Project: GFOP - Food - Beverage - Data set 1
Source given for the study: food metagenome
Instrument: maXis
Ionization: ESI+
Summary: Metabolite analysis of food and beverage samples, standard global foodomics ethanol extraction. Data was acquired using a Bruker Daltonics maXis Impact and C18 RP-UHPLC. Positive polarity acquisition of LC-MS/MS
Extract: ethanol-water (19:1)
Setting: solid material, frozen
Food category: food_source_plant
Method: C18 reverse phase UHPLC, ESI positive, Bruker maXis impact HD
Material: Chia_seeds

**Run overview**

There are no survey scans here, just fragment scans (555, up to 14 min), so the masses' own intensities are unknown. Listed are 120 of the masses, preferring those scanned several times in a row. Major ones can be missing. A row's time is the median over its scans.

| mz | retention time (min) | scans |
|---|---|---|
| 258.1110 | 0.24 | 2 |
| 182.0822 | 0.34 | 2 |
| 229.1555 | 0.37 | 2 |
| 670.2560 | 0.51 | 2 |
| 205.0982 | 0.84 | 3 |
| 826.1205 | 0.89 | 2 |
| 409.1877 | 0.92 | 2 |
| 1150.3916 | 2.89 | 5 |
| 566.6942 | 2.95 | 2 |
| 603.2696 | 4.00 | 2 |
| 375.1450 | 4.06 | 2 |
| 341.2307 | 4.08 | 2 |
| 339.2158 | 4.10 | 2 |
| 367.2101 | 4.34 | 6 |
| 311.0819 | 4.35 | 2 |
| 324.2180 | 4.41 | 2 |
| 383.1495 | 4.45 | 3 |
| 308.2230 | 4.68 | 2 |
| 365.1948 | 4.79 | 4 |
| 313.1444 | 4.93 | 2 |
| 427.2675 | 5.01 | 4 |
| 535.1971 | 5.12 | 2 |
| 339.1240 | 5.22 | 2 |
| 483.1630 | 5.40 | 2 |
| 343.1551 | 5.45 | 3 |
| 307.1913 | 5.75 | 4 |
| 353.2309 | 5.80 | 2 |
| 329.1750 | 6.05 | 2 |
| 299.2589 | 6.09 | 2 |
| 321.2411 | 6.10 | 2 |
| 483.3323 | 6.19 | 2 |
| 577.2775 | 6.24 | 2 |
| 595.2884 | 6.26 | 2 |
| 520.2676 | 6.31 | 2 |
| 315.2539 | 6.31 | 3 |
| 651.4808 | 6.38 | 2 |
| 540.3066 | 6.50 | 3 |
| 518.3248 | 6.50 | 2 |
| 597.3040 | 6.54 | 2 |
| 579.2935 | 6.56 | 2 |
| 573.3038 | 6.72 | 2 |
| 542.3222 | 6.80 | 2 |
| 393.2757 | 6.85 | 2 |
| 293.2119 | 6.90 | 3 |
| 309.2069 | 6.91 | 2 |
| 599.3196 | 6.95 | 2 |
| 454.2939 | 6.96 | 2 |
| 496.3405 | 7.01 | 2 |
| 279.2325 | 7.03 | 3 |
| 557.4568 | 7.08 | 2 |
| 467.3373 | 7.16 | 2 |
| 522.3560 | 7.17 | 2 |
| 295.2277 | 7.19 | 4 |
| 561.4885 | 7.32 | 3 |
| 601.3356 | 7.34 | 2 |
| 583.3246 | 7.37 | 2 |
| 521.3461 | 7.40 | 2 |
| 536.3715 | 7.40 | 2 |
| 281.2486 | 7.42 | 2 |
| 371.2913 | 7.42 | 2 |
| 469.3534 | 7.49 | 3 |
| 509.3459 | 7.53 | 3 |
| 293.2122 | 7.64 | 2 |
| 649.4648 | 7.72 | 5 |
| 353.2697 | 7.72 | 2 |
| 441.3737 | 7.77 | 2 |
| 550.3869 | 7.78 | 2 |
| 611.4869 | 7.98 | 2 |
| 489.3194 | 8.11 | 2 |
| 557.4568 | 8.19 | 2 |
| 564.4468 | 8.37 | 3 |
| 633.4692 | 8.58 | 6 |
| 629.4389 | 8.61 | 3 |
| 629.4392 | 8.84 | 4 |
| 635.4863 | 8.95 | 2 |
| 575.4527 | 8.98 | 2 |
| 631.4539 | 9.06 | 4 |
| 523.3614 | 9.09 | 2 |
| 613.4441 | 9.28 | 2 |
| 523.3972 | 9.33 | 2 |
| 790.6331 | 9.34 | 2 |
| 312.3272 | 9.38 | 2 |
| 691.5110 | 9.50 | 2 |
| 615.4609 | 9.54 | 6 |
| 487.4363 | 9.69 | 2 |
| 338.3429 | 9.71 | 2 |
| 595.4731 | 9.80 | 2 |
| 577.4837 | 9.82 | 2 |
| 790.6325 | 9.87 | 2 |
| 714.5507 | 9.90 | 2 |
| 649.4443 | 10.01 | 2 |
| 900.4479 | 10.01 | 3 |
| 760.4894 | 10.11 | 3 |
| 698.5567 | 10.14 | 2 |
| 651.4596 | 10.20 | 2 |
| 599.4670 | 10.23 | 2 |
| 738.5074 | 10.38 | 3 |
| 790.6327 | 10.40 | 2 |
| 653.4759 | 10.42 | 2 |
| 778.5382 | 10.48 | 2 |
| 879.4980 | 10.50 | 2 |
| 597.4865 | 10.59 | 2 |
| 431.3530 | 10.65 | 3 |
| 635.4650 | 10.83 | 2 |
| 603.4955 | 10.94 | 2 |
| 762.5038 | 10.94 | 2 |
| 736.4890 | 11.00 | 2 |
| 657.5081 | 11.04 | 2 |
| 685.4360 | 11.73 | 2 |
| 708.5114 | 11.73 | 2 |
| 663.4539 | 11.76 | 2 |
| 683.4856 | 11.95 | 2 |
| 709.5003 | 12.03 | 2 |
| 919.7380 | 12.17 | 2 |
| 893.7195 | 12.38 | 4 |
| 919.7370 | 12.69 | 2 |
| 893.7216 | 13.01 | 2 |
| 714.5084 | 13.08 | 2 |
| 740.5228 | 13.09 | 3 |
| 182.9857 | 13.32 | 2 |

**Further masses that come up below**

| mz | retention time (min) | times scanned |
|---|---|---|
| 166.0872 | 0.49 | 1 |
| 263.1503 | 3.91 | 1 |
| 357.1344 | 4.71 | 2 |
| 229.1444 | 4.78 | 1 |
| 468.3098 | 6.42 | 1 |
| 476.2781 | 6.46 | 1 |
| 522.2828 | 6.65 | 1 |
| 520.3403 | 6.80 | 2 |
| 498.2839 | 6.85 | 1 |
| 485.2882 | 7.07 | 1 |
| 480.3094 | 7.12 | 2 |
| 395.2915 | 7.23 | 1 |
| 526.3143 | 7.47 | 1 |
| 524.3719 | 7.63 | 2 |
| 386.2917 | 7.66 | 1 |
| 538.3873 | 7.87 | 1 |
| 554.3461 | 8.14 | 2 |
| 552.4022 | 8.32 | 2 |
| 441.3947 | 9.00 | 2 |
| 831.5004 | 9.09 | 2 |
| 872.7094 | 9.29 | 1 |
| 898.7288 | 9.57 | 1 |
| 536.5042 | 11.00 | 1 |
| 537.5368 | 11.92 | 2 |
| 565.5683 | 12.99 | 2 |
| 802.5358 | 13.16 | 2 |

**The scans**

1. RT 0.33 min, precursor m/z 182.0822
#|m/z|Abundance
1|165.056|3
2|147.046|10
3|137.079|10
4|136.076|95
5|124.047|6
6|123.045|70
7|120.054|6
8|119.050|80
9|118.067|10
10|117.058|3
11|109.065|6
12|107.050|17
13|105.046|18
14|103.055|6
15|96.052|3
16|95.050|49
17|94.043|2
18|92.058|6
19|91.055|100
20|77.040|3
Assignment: [M+H]+ of Tyrosine (C9H11NO3); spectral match. NC(Cc1ccc(O)cc1)C(=O)O. (Carboxylic acids and derivatives).
Assigned peaks:
- 91.055 C7H7+ benzyl/tropylium
- 95.050 C6H7O+ (*c1ccc(O)cc1)
- 103.055 C8H7+
- 107.050 C7H7O+ hydroxybenzyl
- 109.065 C7H9O+ (*Cc1ccc(O)cc1)
- 119.050 C8H7O+
- 123.045 C7H7O2+
- 136.076 C8H10NO+ tyrosine immonium
- 147.046 C9H7O2+
- 165.056 C9H9O3+

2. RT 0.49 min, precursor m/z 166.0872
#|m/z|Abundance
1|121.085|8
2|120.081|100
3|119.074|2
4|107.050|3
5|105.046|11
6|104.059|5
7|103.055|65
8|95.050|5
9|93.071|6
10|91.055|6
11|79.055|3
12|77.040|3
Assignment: Level 2: Phenylalanine | C9H11NO2 | [M+H]+ | NC(Cc1ccccc1)C(=O)O A positional isomer or stereoisomer could give the same spectrum.
Assigned peaks:
- 79.055 C6H7+ (*c1ccccc1)
- 91.055 C7H7+ benzyl/tropylium
- 93.071 C7H9+ (*Cc1ccccc1)
- 95.050 C6H7O+
- 103.055 C8H7+
- 120.081 C8H10N+ phenylalanine immonium

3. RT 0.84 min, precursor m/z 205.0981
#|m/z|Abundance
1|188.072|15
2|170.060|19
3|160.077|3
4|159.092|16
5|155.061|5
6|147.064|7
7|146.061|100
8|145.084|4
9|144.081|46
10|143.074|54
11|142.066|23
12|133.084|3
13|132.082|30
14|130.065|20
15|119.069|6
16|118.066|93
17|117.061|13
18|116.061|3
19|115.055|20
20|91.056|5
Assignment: Level 2: Tryptophan | C11H12N2O2 | [M+H]+ | NC(Cc1c[nH]c2ccccc12)C(=O)O A positional isomer or stereoisomer could give the same spectrum. (Organoheterocyclic compounds > Indoles and derivatives).
Assigned peaks:
- 91.056 C7H7+
- 115.055 C9H7+
- 118.066 C8H8N+ (*c1c[nH]c2ccccc12)
- 130.065 C9H8N+ indolylmethyl (quinolinium)
- 132.082 C9H10N+ (*Cc1c[nH]c2ccccc12)
- 142.066 C10H8N+
- 143.074 C10H9N+•
- 144.081 C10H10N+
- 146.061 C9H8NO+
- 159.092 C10H11N2+ tryptophan immonium
- 170.060 C11H8NO+
- 188.072 C11H10NO2+

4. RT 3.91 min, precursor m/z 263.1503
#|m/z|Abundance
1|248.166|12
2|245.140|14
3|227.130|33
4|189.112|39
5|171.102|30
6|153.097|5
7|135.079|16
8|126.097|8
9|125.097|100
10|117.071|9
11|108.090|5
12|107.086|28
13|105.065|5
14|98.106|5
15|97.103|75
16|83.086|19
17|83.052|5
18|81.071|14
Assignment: Tentative: MG 9:1;O2 (C12H22O6, [M+H]+). Class: monoacylglycerol.
Assigned peaks:
- 81.071 C6H9+
- 83.086 C6H11+
- 97.103 C7H13+
- 107.086 C8H11+
- 117.071 C9H9+
- 125.097 C8H13O+
- 171.102 C9H15O3+
- 189.112 C9H17O4+
- 227.130 C12H19O4+
- 245.140 C12H21O5+

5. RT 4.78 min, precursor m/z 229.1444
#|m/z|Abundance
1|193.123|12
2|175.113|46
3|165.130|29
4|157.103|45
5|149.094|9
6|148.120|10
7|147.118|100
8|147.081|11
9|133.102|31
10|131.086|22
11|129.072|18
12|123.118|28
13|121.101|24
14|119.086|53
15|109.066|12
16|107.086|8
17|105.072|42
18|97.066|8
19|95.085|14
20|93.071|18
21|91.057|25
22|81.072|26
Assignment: Probably FA 12:2;O2, C12H20O4, as [M+H]+.
Assigned peaks:
- 93.071 C7H9+
- 97.066 C6H9O+
- 105.072 C8H9+
- 107.086 C8H11+
- 109.066 C7H9O+
- 119.086 C9H11+
- 123.118 C9H15+
- 129.072 C10H9+
- 131.086 C10H11+
- 133.102 C10H13+
- 147.081 C10H11O+
- 147.118 C11H15+
- 157.103 C12H13+
- 175.113 C12H15O+
- 193.123 C12H17O2+

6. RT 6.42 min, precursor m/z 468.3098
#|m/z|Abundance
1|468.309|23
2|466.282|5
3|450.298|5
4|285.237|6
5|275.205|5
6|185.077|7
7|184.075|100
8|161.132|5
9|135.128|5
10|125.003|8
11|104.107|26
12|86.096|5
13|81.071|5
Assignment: Level 3: LPC 14:0 | C22H46NO7P | [M+H]+. The spectrum gives chain length, not branching or attachment site.
Assigned peaks:
- 81.071 C6H9+
- 104.107 C5H14NO+
- 184.075 C5H15NO4P+
- 468.309 C22H47NO7P+ precursor

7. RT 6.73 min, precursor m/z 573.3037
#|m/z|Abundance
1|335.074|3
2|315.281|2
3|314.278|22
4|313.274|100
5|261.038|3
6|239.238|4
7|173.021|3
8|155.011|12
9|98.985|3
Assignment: Probably LPI 16:0, C25H49O12P, as [M+H]+.
Assigned peaks:
- 155.011 C3H8O5P+
- 313.274 C19H37O3+

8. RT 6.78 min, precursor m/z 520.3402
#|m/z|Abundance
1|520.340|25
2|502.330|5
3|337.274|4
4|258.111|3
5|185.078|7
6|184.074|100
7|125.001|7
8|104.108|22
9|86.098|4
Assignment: LPC 18:2, C26H50NO7P, [M+H]+; lysophosphatidylcholine by its class-specific fragments.
Assigned peaks:
- 104.108 C5H14NO+
- 125.001 C2H6O4P+
- 184.074 C5H15NO4P+
- 502.330 C26H49NO6P+
- 520.340 C26H51NO7P+ precursor

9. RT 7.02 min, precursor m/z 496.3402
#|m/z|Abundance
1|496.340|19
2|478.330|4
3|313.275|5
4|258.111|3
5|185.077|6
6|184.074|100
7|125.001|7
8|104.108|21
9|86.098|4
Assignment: [M+H]+ of LPC 16:0, C24H50NO7P (rule-based lipid annotation). Branching and the place of the chain on the backbone are not determined.
Assigned peaks:
- 104.108 C5H14NO+
- 125.001 C2H6O4P+
- 184.074 C5H15NO4P+
- 313.275 C19H37O3+
- 478.330 C24H49NO6P+
- 496.340 C24H51NO7P+ precursor

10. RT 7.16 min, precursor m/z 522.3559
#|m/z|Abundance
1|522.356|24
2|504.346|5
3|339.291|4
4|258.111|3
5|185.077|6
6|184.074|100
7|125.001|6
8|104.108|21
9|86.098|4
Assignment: Fragments are those of a lysophosphatidylcholine. Mass fits LPC 18:1, C26H52NO7P, as [M+H]+. The chain is known only by its carbons and double bonds.
Assigned peaks:
- 104.108 C5H14NO+
- 125.001 C2H6O4P+
- 184.074 C5H15NO4P+
- 339.291 C21H39O3+
- 504.346 C26H51NO6P+
- 522.356 C26H53NO7P+ precursor

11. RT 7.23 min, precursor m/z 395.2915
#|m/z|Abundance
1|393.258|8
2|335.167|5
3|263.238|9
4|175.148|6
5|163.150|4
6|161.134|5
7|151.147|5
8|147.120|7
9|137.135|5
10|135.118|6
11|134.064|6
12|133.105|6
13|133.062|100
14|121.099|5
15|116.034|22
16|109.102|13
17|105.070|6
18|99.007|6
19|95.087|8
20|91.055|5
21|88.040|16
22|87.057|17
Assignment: FA 18:2 amide of asparagine, C22H38N2O4, [M+H]+ (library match).
Assigned peaks:
- 88.040 C3H6NO2+
- 91.055 C7H7+
- 95.087 C7H11+
- 105.070 C8H9+
- 109.102 C8H13+
- 116.034 C4H6NO3+
- 133.062 C4H9N2O3+
- 135.118 C10H15+
- 161.134 C12H17+
- 163.150 C12H19+
- 263.238 C18H31O+

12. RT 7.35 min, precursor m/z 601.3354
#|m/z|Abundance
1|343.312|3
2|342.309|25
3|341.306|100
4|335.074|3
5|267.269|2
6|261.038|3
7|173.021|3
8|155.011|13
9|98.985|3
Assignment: Probably LPI 18:0, C27H53O12P, as [M+H]+.
Assigned peaks:
- 155.011 C3H8O5P+
- 341.306 C21H41O3+

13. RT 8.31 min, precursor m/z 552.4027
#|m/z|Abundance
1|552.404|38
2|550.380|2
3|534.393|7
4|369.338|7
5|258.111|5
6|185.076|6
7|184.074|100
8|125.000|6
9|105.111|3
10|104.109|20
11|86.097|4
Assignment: Fragments are those of a lysophosphatidylcholine. Mass fits LPC 20:0, C28H58NO7P, as [M+H]+. The spectrum gives chain length, not branching or attachment site.
Assigned peaks:
- 104.109 C5H14NO+
- 125.000 C2H6O4P+
- 184.074 C5H15NO4P+
- 258.111 C8H21NO6P+
- 369.338 C23H45O3+
- 534.393 C28H57NO6P+
- 552.404 C28H59NO7P+ precursor

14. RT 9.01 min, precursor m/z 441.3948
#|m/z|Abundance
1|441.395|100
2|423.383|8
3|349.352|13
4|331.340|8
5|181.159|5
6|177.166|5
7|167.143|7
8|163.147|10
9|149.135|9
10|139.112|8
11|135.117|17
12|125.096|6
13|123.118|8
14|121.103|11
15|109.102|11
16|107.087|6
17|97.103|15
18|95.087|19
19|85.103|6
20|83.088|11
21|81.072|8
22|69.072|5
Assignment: A weak lead: MG 24:1, C27H52O4, [M+H]+.
Assigned peaks:
- 85.103 C6H13+
- 95.087 C7H11+
- 97.103 C7H13+
- 107.087 C8H11+
- 109.102 C8H13+
- 121.103 C9H13+
- 123.118 C9H15+
- 135.117 C10H15+
- 139.112 C9H15O+
- 177.166 C13H21+
- 181.159 C12H21O+
- 331.340 C24H43+
- 441.395 C27H53O4+ precursor

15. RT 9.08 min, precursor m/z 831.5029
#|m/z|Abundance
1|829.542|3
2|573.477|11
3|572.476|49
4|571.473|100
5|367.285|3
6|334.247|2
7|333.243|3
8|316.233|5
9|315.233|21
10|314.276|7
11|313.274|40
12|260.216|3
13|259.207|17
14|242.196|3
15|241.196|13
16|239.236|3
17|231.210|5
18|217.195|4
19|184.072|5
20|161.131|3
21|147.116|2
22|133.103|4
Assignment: A weak lead: PI 34:4, C43H75O13P, [M+H]+.
Assigned peaks:
- 241.196 C18H25+
- 259.207 C18H27O+
- 313.274 C19H37O3+
- 315.233 C21H31O2+
- 571.473 C37H63O4+

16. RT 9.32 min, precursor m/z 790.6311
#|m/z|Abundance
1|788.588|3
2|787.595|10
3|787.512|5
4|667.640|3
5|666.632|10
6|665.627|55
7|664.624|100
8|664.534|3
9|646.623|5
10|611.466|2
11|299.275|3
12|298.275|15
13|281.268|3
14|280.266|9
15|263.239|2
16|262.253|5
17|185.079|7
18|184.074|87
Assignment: Lipid: PC 36:0 (C44H88NO8P, [M+H]+). Only the total of carbons and double bonds is known.
Assigned peaks:
- 184.074 C5H15NO4P+
- 280.266 C18H34NO+
- 298.275 C18H36NO2+

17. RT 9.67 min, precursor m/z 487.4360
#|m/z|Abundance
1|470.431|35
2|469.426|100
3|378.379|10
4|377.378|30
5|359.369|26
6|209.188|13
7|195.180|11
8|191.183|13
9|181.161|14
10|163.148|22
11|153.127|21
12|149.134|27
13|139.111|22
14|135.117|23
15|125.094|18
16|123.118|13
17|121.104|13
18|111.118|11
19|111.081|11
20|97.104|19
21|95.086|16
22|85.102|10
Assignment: Probably MG 26:0;O, C29H58O5, as [M+H]+.
Assigned peaks:
- 85.102 C6H13+
- 95.086 C7H11+
- 111.081 C7H11O+
- 111.118 C8H15+
- 123.118 C9H15+
- 135.117 C10H15+
- 149.134 C11H17+
- 181.161 C12H21O+
- 359.369 C26H47+
- 377.378 C26H49O+
- 469.426 C29H57O4+

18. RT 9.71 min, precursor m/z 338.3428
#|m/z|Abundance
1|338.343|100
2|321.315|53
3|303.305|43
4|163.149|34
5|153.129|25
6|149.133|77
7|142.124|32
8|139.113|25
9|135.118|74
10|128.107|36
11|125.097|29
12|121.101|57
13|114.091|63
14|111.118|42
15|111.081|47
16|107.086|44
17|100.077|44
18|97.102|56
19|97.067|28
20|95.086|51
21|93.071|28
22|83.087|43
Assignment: [M+H]+ of FA 22:1 amide, C22H43NO; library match, given at the level the spectrum supports. The chain is known only by its carbons and double bonds.
Assigned peaks:
- 83.087 C6H11+
- 93.071 C7H9+
- 95.086 C7H11+
- 97.102 C7H13+
- 100.077 C5H10NO+
- 107.086 C8H11+
- 111.081 C7H11O+
- 111.118 C8H15+
- 114.091 C6H12NO+
- 121.101 C9H13+
- 125.097 C8H13O+
- 128.107 C7H14NO+
- 135.118 C10H15+
- 139.113 C9H15O+
- 142.124 C8H16NO+
- 149.133 C11H17+
- 153.129 C10H17O+
- 163.149 C12H19+
- 303.305 C22H39+
- 338.343 C22H44NO+ precursor

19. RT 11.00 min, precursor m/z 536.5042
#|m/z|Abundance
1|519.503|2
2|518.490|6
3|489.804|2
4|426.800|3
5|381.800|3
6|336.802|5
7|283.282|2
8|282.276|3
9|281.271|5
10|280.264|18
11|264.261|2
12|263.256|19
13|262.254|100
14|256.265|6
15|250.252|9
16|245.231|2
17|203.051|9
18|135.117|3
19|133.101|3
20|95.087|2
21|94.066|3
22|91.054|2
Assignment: A weak lead: Cer 34:2;O2, C34H65NO3, [M+H]+.
Assigned peaks:
- 256.265 C16H34NO+
- 262.254 C18H32N+
- 280.264 C18H34NO+

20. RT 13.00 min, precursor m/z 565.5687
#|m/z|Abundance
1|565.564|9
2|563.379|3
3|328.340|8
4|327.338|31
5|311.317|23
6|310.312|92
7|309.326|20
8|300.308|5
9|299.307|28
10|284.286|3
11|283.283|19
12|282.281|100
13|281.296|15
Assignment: Tentatively N-[2-(hexadecanoylamino)ethyl]octadecanamide, CCCCCCCCCCCCCCCCCC(=O)NCCNC(=O)CCCCCCCCCCCCCCC or a related isomer (C36H72N2O2, [M+H]+). Class: Fatty Acyls.
Assigned peaks:
- 281.296 C18H37N2+
- 282.281 C18H36NO+
- 299.307 C18H39N2O+
- 310.312 C20H40NO+
- 327.338 C20H43N2O+
- 565.564 C36H73N2O2+ precursor

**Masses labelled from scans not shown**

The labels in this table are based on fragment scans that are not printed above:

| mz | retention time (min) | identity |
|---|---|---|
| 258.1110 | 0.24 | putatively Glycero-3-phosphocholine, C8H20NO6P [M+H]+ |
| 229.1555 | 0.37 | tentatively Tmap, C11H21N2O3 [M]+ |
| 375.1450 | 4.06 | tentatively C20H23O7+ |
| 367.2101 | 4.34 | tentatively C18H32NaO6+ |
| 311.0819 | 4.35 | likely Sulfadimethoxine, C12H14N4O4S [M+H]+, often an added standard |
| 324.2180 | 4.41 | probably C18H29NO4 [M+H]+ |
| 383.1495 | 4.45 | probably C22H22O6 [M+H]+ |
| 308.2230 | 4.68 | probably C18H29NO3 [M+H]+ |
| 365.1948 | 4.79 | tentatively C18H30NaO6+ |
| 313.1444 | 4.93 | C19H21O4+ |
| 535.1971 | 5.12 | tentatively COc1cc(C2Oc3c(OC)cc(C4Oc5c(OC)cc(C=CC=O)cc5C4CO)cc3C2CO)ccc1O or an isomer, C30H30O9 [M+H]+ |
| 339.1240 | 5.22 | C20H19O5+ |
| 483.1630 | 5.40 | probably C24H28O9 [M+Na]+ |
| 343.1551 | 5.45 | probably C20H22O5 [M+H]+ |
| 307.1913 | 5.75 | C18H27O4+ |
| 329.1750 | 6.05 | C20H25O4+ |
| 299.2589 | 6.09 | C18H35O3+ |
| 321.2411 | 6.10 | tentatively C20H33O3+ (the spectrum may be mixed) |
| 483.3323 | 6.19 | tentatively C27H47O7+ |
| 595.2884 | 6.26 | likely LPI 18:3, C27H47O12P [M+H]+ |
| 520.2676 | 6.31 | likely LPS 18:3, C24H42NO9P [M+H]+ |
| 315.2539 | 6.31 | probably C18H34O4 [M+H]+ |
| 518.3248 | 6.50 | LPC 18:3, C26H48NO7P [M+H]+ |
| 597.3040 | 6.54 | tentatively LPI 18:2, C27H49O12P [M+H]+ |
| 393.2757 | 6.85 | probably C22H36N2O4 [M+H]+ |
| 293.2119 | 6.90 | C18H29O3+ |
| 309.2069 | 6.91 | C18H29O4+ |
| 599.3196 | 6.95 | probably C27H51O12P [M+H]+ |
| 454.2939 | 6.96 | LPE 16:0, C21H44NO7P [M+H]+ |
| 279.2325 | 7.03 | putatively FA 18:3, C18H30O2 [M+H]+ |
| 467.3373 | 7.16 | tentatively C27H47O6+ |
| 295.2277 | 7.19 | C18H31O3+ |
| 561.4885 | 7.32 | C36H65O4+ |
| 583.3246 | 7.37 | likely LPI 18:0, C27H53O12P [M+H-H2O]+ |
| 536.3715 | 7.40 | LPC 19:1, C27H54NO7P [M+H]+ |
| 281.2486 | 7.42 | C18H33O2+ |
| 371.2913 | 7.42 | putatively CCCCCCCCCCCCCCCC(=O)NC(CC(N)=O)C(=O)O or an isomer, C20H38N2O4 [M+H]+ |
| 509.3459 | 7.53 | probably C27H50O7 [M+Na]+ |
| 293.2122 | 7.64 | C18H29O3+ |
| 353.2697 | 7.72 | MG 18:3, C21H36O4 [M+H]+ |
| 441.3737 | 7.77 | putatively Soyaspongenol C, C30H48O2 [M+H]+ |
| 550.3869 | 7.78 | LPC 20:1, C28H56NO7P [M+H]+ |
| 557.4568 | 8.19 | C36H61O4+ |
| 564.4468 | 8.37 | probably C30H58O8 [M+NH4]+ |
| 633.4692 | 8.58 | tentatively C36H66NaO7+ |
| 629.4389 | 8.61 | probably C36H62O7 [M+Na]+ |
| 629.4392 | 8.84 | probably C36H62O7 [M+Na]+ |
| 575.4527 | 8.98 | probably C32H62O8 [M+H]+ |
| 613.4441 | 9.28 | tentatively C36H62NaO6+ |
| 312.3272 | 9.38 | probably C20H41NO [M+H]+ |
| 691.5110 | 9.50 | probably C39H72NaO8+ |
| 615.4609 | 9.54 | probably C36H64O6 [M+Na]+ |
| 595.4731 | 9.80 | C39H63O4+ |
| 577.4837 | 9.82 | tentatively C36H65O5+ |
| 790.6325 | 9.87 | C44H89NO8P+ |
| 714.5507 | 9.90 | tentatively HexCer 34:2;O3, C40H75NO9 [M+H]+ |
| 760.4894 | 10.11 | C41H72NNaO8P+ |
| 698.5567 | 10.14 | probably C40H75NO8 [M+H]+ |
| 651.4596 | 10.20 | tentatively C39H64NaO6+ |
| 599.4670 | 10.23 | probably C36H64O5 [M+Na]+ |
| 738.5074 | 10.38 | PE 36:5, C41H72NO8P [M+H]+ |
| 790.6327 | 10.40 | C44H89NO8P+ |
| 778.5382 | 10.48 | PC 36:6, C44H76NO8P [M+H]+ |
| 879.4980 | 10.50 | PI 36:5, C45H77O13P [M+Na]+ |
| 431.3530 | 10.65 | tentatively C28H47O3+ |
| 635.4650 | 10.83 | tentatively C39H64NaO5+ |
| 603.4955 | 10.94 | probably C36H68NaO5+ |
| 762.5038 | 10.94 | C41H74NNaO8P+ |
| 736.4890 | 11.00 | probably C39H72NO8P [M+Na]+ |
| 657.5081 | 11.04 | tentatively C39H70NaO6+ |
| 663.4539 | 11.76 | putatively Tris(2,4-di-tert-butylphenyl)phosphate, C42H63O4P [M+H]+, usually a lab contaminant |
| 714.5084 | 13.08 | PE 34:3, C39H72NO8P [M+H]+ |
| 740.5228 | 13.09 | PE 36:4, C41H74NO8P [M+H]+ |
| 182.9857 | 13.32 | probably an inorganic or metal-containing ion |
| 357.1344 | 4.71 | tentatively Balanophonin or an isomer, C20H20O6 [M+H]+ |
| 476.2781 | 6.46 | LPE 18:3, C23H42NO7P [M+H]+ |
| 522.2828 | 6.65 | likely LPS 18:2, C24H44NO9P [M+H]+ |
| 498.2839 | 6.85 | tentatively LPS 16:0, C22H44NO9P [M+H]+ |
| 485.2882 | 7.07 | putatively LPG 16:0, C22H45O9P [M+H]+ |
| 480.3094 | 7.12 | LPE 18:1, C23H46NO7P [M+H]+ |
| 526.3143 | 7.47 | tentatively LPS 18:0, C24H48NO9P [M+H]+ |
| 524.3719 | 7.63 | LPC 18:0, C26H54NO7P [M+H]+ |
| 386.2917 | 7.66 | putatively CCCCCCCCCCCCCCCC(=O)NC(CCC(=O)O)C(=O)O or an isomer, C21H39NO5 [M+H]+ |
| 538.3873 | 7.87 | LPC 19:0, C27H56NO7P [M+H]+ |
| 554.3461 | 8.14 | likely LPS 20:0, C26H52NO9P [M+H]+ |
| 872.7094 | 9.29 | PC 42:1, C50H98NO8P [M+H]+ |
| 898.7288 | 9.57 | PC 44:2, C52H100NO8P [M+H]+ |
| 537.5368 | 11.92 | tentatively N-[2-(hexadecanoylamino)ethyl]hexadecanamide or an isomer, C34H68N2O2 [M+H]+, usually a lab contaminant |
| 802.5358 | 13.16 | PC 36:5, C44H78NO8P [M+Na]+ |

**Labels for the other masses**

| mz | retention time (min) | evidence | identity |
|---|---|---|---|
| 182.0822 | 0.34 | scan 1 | putatively Tyrosine, C9H11NO3 [M+H]+ |
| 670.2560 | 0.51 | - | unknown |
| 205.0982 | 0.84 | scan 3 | putatively Tryptophan, C11H12N2O2 [M+H]+ |
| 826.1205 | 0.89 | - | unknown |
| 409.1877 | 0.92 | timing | probably [2M+H]+ of the molecule that gives 205.0982 (putatively Tryptophan) |
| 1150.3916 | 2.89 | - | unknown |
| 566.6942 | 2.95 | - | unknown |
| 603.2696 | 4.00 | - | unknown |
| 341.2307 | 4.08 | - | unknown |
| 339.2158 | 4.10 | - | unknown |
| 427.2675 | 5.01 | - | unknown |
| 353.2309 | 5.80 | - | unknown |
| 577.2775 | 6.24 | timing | probably [M+H-H2O]+ of the molecule that gives 595.2884 (likely LPI 18:3) |
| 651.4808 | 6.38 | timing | probably [2M+Na]+ of the molecule that gives 315.2539 (C18H34O4) |
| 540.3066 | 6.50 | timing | probably [M+Na]+ of the molecule that gives 518.3248 (LPC 18:3) |
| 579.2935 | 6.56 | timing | probably [M+H-H2O]+ of the molecule that gives 597.3040 (tentatively LPI 18:2) |
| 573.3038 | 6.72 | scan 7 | likely LPI 16:0, C25H49O12P [M+H]+ |
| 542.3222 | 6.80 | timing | probably [M+Na]+ of the molecule that gives 520.3403 (LPC 18:2) |
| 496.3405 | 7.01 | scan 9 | LPC 16:0, C24H50NO7P [M+H]+ |
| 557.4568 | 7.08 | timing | probably [2M+H]+ of the molecule that gives 279.2325 (putatively FA 18:3) |
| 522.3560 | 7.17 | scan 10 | LPC 18:1, C26H52NO7P [M+H]+ |
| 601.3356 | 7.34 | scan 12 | likely LPI 18:0, C27H53O12P [M+H]+ |
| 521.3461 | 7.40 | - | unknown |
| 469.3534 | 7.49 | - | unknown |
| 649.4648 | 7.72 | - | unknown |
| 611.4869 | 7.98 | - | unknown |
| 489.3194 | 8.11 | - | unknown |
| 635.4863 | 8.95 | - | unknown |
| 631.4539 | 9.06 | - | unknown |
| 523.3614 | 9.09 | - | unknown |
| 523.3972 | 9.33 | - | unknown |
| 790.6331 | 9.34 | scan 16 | PC 36:0, C44H88NO8P [M+H]+ |
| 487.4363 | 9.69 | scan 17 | likely MG 26:0;O, C29H58O5 [M+H]+ |
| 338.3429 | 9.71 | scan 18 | putatively FA 22:1 amide, C22H43NO [M+H]+, usually a lab contaminant |
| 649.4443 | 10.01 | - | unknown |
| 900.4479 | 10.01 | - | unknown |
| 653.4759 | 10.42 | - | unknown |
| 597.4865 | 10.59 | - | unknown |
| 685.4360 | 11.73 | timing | probably [M+Na]+ of the molecule that gives 663.4539 (putatively Tris(2,4-di-tert-butylphenyl)phosphate), usually a lab contaminant |
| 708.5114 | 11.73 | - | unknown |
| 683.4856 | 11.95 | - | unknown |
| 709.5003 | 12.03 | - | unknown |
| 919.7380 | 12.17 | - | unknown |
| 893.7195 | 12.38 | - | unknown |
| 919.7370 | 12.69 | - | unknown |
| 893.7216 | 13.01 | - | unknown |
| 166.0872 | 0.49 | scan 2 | putatively Phenylalanine, C9H11NO2 [M+H]+ |
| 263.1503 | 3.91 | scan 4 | tentatively MG 9:1;O2 or an isomer, C12H22O6 [M+H]+ |
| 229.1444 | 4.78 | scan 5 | likely FA 12:2;O2, C12H20O4 [M+H]+ |
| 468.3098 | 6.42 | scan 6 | LPC 14:0, C22H46NO7P [M+H]+ |
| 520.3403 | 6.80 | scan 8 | LPC 18:2, C26H50NO7P [M+H]+ |
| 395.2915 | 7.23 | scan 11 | putatively FA 18:2 amide of asparagine, C22H38N2O4 [M+H]+ |
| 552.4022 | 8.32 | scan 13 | LPC 20:0, C28H58NO7P [M+H]+ |
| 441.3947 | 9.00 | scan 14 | tentatively MG 24:1, C27H52O4 [M+H]+ |
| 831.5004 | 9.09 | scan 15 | tentatively PI 34:4, C43H75O13P [M+H]+ |
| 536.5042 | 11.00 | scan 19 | tentatively Cer 34:2;O2, C34H65NO3 [M+H]+ |
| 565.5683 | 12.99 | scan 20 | tentatively N-[2-(hexadecanoylamino)ethyl]octadecanamide or an isomer, C36H72N2O2 [M+H]+, usually a lab contaminant |

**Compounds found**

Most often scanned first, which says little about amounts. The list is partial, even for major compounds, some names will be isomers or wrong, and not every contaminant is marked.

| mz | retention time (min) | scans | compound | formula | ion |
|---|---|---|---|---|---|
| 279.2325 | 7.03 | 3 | putatively FA 18:3 | C18H30O2 | [M+H]+ |
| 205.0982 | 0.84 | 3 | putatively Tryptophan | C11H12N2O2 | [M+H]+ |
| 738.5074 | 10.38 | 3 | PE 36:5 | C41H72NO8P | [M+H]+ |
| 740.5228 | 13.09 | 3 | PE 36:4 | C41H74NO8P | [M+H]+ |
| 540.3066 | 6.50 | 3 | LPC 18:3 | C26H48NO7P | probably [M+Na]+ |
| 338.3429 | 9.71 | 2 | putatively FA 22:1 amide, usually a lab contaminant | C22H43NO | [M+H]+ |
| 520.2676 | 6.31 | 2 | likely LPS 18:3 | C24H42NO9P | [M+H]+ |
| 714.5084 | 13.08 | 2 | PE 34:3 | C39H72NO8P | [M+H]+ |
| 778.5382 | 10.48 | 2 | PC 36:6 | C44H76NO8P | [M+H]+ |
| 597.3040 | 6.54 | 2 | tentatively LPI 18:2 | C27H49O12P | [M+H]+ |
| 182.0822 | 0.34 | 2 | putatively Tyrosine | C9H11NO3 | [M+H]+ |
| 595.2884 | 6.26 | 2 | likely LPI 18:3 | C27H47O12P | [M+H]+ |
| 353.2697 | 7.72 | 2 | MG 18:3 | C21H36O4 | [M+H]+ |
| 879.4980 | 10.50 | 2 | PI 36:5 | C45H77O13P | [M+Na]+ |
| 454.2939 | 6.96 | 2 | LPE 16:0 | C21H44NO7P | [M+H]+ |
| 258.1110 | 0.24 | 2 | putatively Glycero-3-phosphocholine | C8H20NO6P | [M+H]+ |
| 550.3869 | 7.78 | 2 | LPC 20:1 | C28H56NO7P | [M+H]+ |
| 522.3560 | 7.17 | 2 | LPC 18:1 | C26H52NO7P | [M+H]+ |
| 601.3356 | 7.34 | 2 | likely LPI 18:0 | C27H53O12P | [M+H]+ |
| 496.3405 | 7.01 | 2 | LPC 16:0 | C24H50NO7P | [M+H]+ |
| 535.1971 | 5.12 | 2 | tentatively COc1cc(C2Oc3c(OC)cc(C4Oc5c(OC)cc(C=CC=O)cc5C4CO)cc3C2CO)ccc1O or an isomer | C30H30O9 | [M+H]+ |
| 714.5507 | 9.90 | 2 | tentatively HexCer 34:2;O3 | C40H75NO9 | [M+H]+ |
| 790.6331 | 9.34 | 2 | PC 36:0 | C44H88NO8P | [M+H]+ |
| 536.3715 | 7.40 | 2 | LPC 19:1 | C27H54NO7P | [M+H]+ |
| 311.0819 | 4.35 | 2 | likely Sulfadimethoxine, often an added standard | C12H14N4O4S | [M+H]+ |
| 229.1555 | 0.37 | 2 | tentatively Tmap | C11H21N2O3 | [M]+ |
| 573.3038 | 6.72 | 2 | likely LPI 16:0 | C25H49O12P | [M+H]+ |
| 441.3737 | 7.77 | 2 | putatively Soyaspongenol C | C30H48O2 | [M+H]+ |
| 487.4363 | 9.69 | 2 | likely MG 26:0;O | C29H58O5 | [M+H]+ |
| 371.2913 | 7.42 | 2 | putatively CCCCCCCCCCCCCCCC(=O)NC(CC(N)=O)C(=O)O or an isomer | C20H38N2O4 | [M+H]+ |
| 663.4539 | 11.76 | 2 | putatively Tris(2,4-di-tert-butylphenyl)phosphate, usually a lab contaminant | C42H63O4P | [M+H]+ |
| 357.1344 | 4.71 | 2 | tentatively Balanophonin or an isomer | C20H20O6 | [M+H]+ |
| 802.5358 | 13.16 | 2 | PC 36:5 | C44H78NO8P | [M+Na]+ |
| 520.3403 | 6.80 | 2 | LPC 18:2 | C26H50NO7P | [M+H]+ |
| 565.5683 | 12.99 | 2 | tentatively N-[2-(hexadecanoylamino)ethyl]octadecanamide or an isomer, usually a lab contaminant | C36H72N2O2 | [M+H]+ |
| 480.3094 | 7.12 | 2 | LPE 18:1 | C23H46NO7P | [M+H]+ |
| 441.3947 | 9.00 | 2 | tentatively MG 24:1 | C27H52O4 | [M+H]+ |
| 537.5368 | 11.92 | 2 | tentatively N-[2-(hexadecanoylamino)ethyl]hexadecanamide or an isomer, usually a lab contaminant | C34H68N2O2 | [M+H]+ |
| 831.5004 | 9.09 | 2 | tentatively PI 34:4 | C43H75O13P | [M+H]+ |
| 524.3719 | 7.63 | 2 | LPC 18:0 | C26H54NO7P | [M+H]+ |
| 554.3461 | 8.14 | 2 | likely LPS 20:0 | C26H52NO9P | [M+H]+ |
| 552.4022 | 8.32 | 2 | LPC 20:0 | C28H58NO7P | [M+H]+ |
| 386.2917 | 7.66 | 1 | putatively CCCCCCCCCCCCCCCC(=O)NC(CCC(=O)O)C(=O)O or an isomer | C21H39NO5 | [M+H]+ |
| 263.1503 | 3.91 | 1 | tentatively MG 9:1;O2 or an isomer | C12H22O6 | [M+H]+ |
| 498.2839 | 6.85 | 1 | tentatively LPS 16:0 | C22H44NO9P | [M+H]+ |
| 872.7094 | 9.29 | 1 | PC 42:1 | C50H98NO8P | [M+H]+ |
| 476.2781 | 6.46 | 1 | LPE 18:3 | C23H42NO7P | [M+H]+ |
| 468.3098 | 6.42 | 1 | LPC 14:0 | C22H46NO7P | [M+H]+ |
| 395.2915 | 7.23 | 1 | putatively FA 18:2 amide of asparagine | C22H38N2O4 | [M+H]+ |
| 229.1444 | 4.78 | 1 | likely FA 12:2;O2 | C12H20O4 | [M+H]+ |
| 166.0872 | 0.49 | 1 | putatively Phenylalanine | C9H11NO2 | [M+H]+ |
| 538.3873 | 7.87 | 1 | LPC 19:0 | C27H56NO7P | [M+H]+ |
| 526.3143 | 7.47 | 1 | tentatively LPS 18:0 | C24H48NO9P | [M+H]+ |
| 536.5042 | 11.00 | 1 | tentatively Cer 34:2;O2 | C34H65NO3 | [M+H]+ |
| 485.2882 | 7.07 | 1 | putatively LPG 16:0 | C22H45O9P | [M+H]+ |
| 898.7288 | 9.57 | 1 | PC 44:2 | C52H100NO8P | [M+H]+ |
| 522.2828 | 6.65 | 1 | likely LPS 18:2 | C24H44NO9P | [M+H]+ |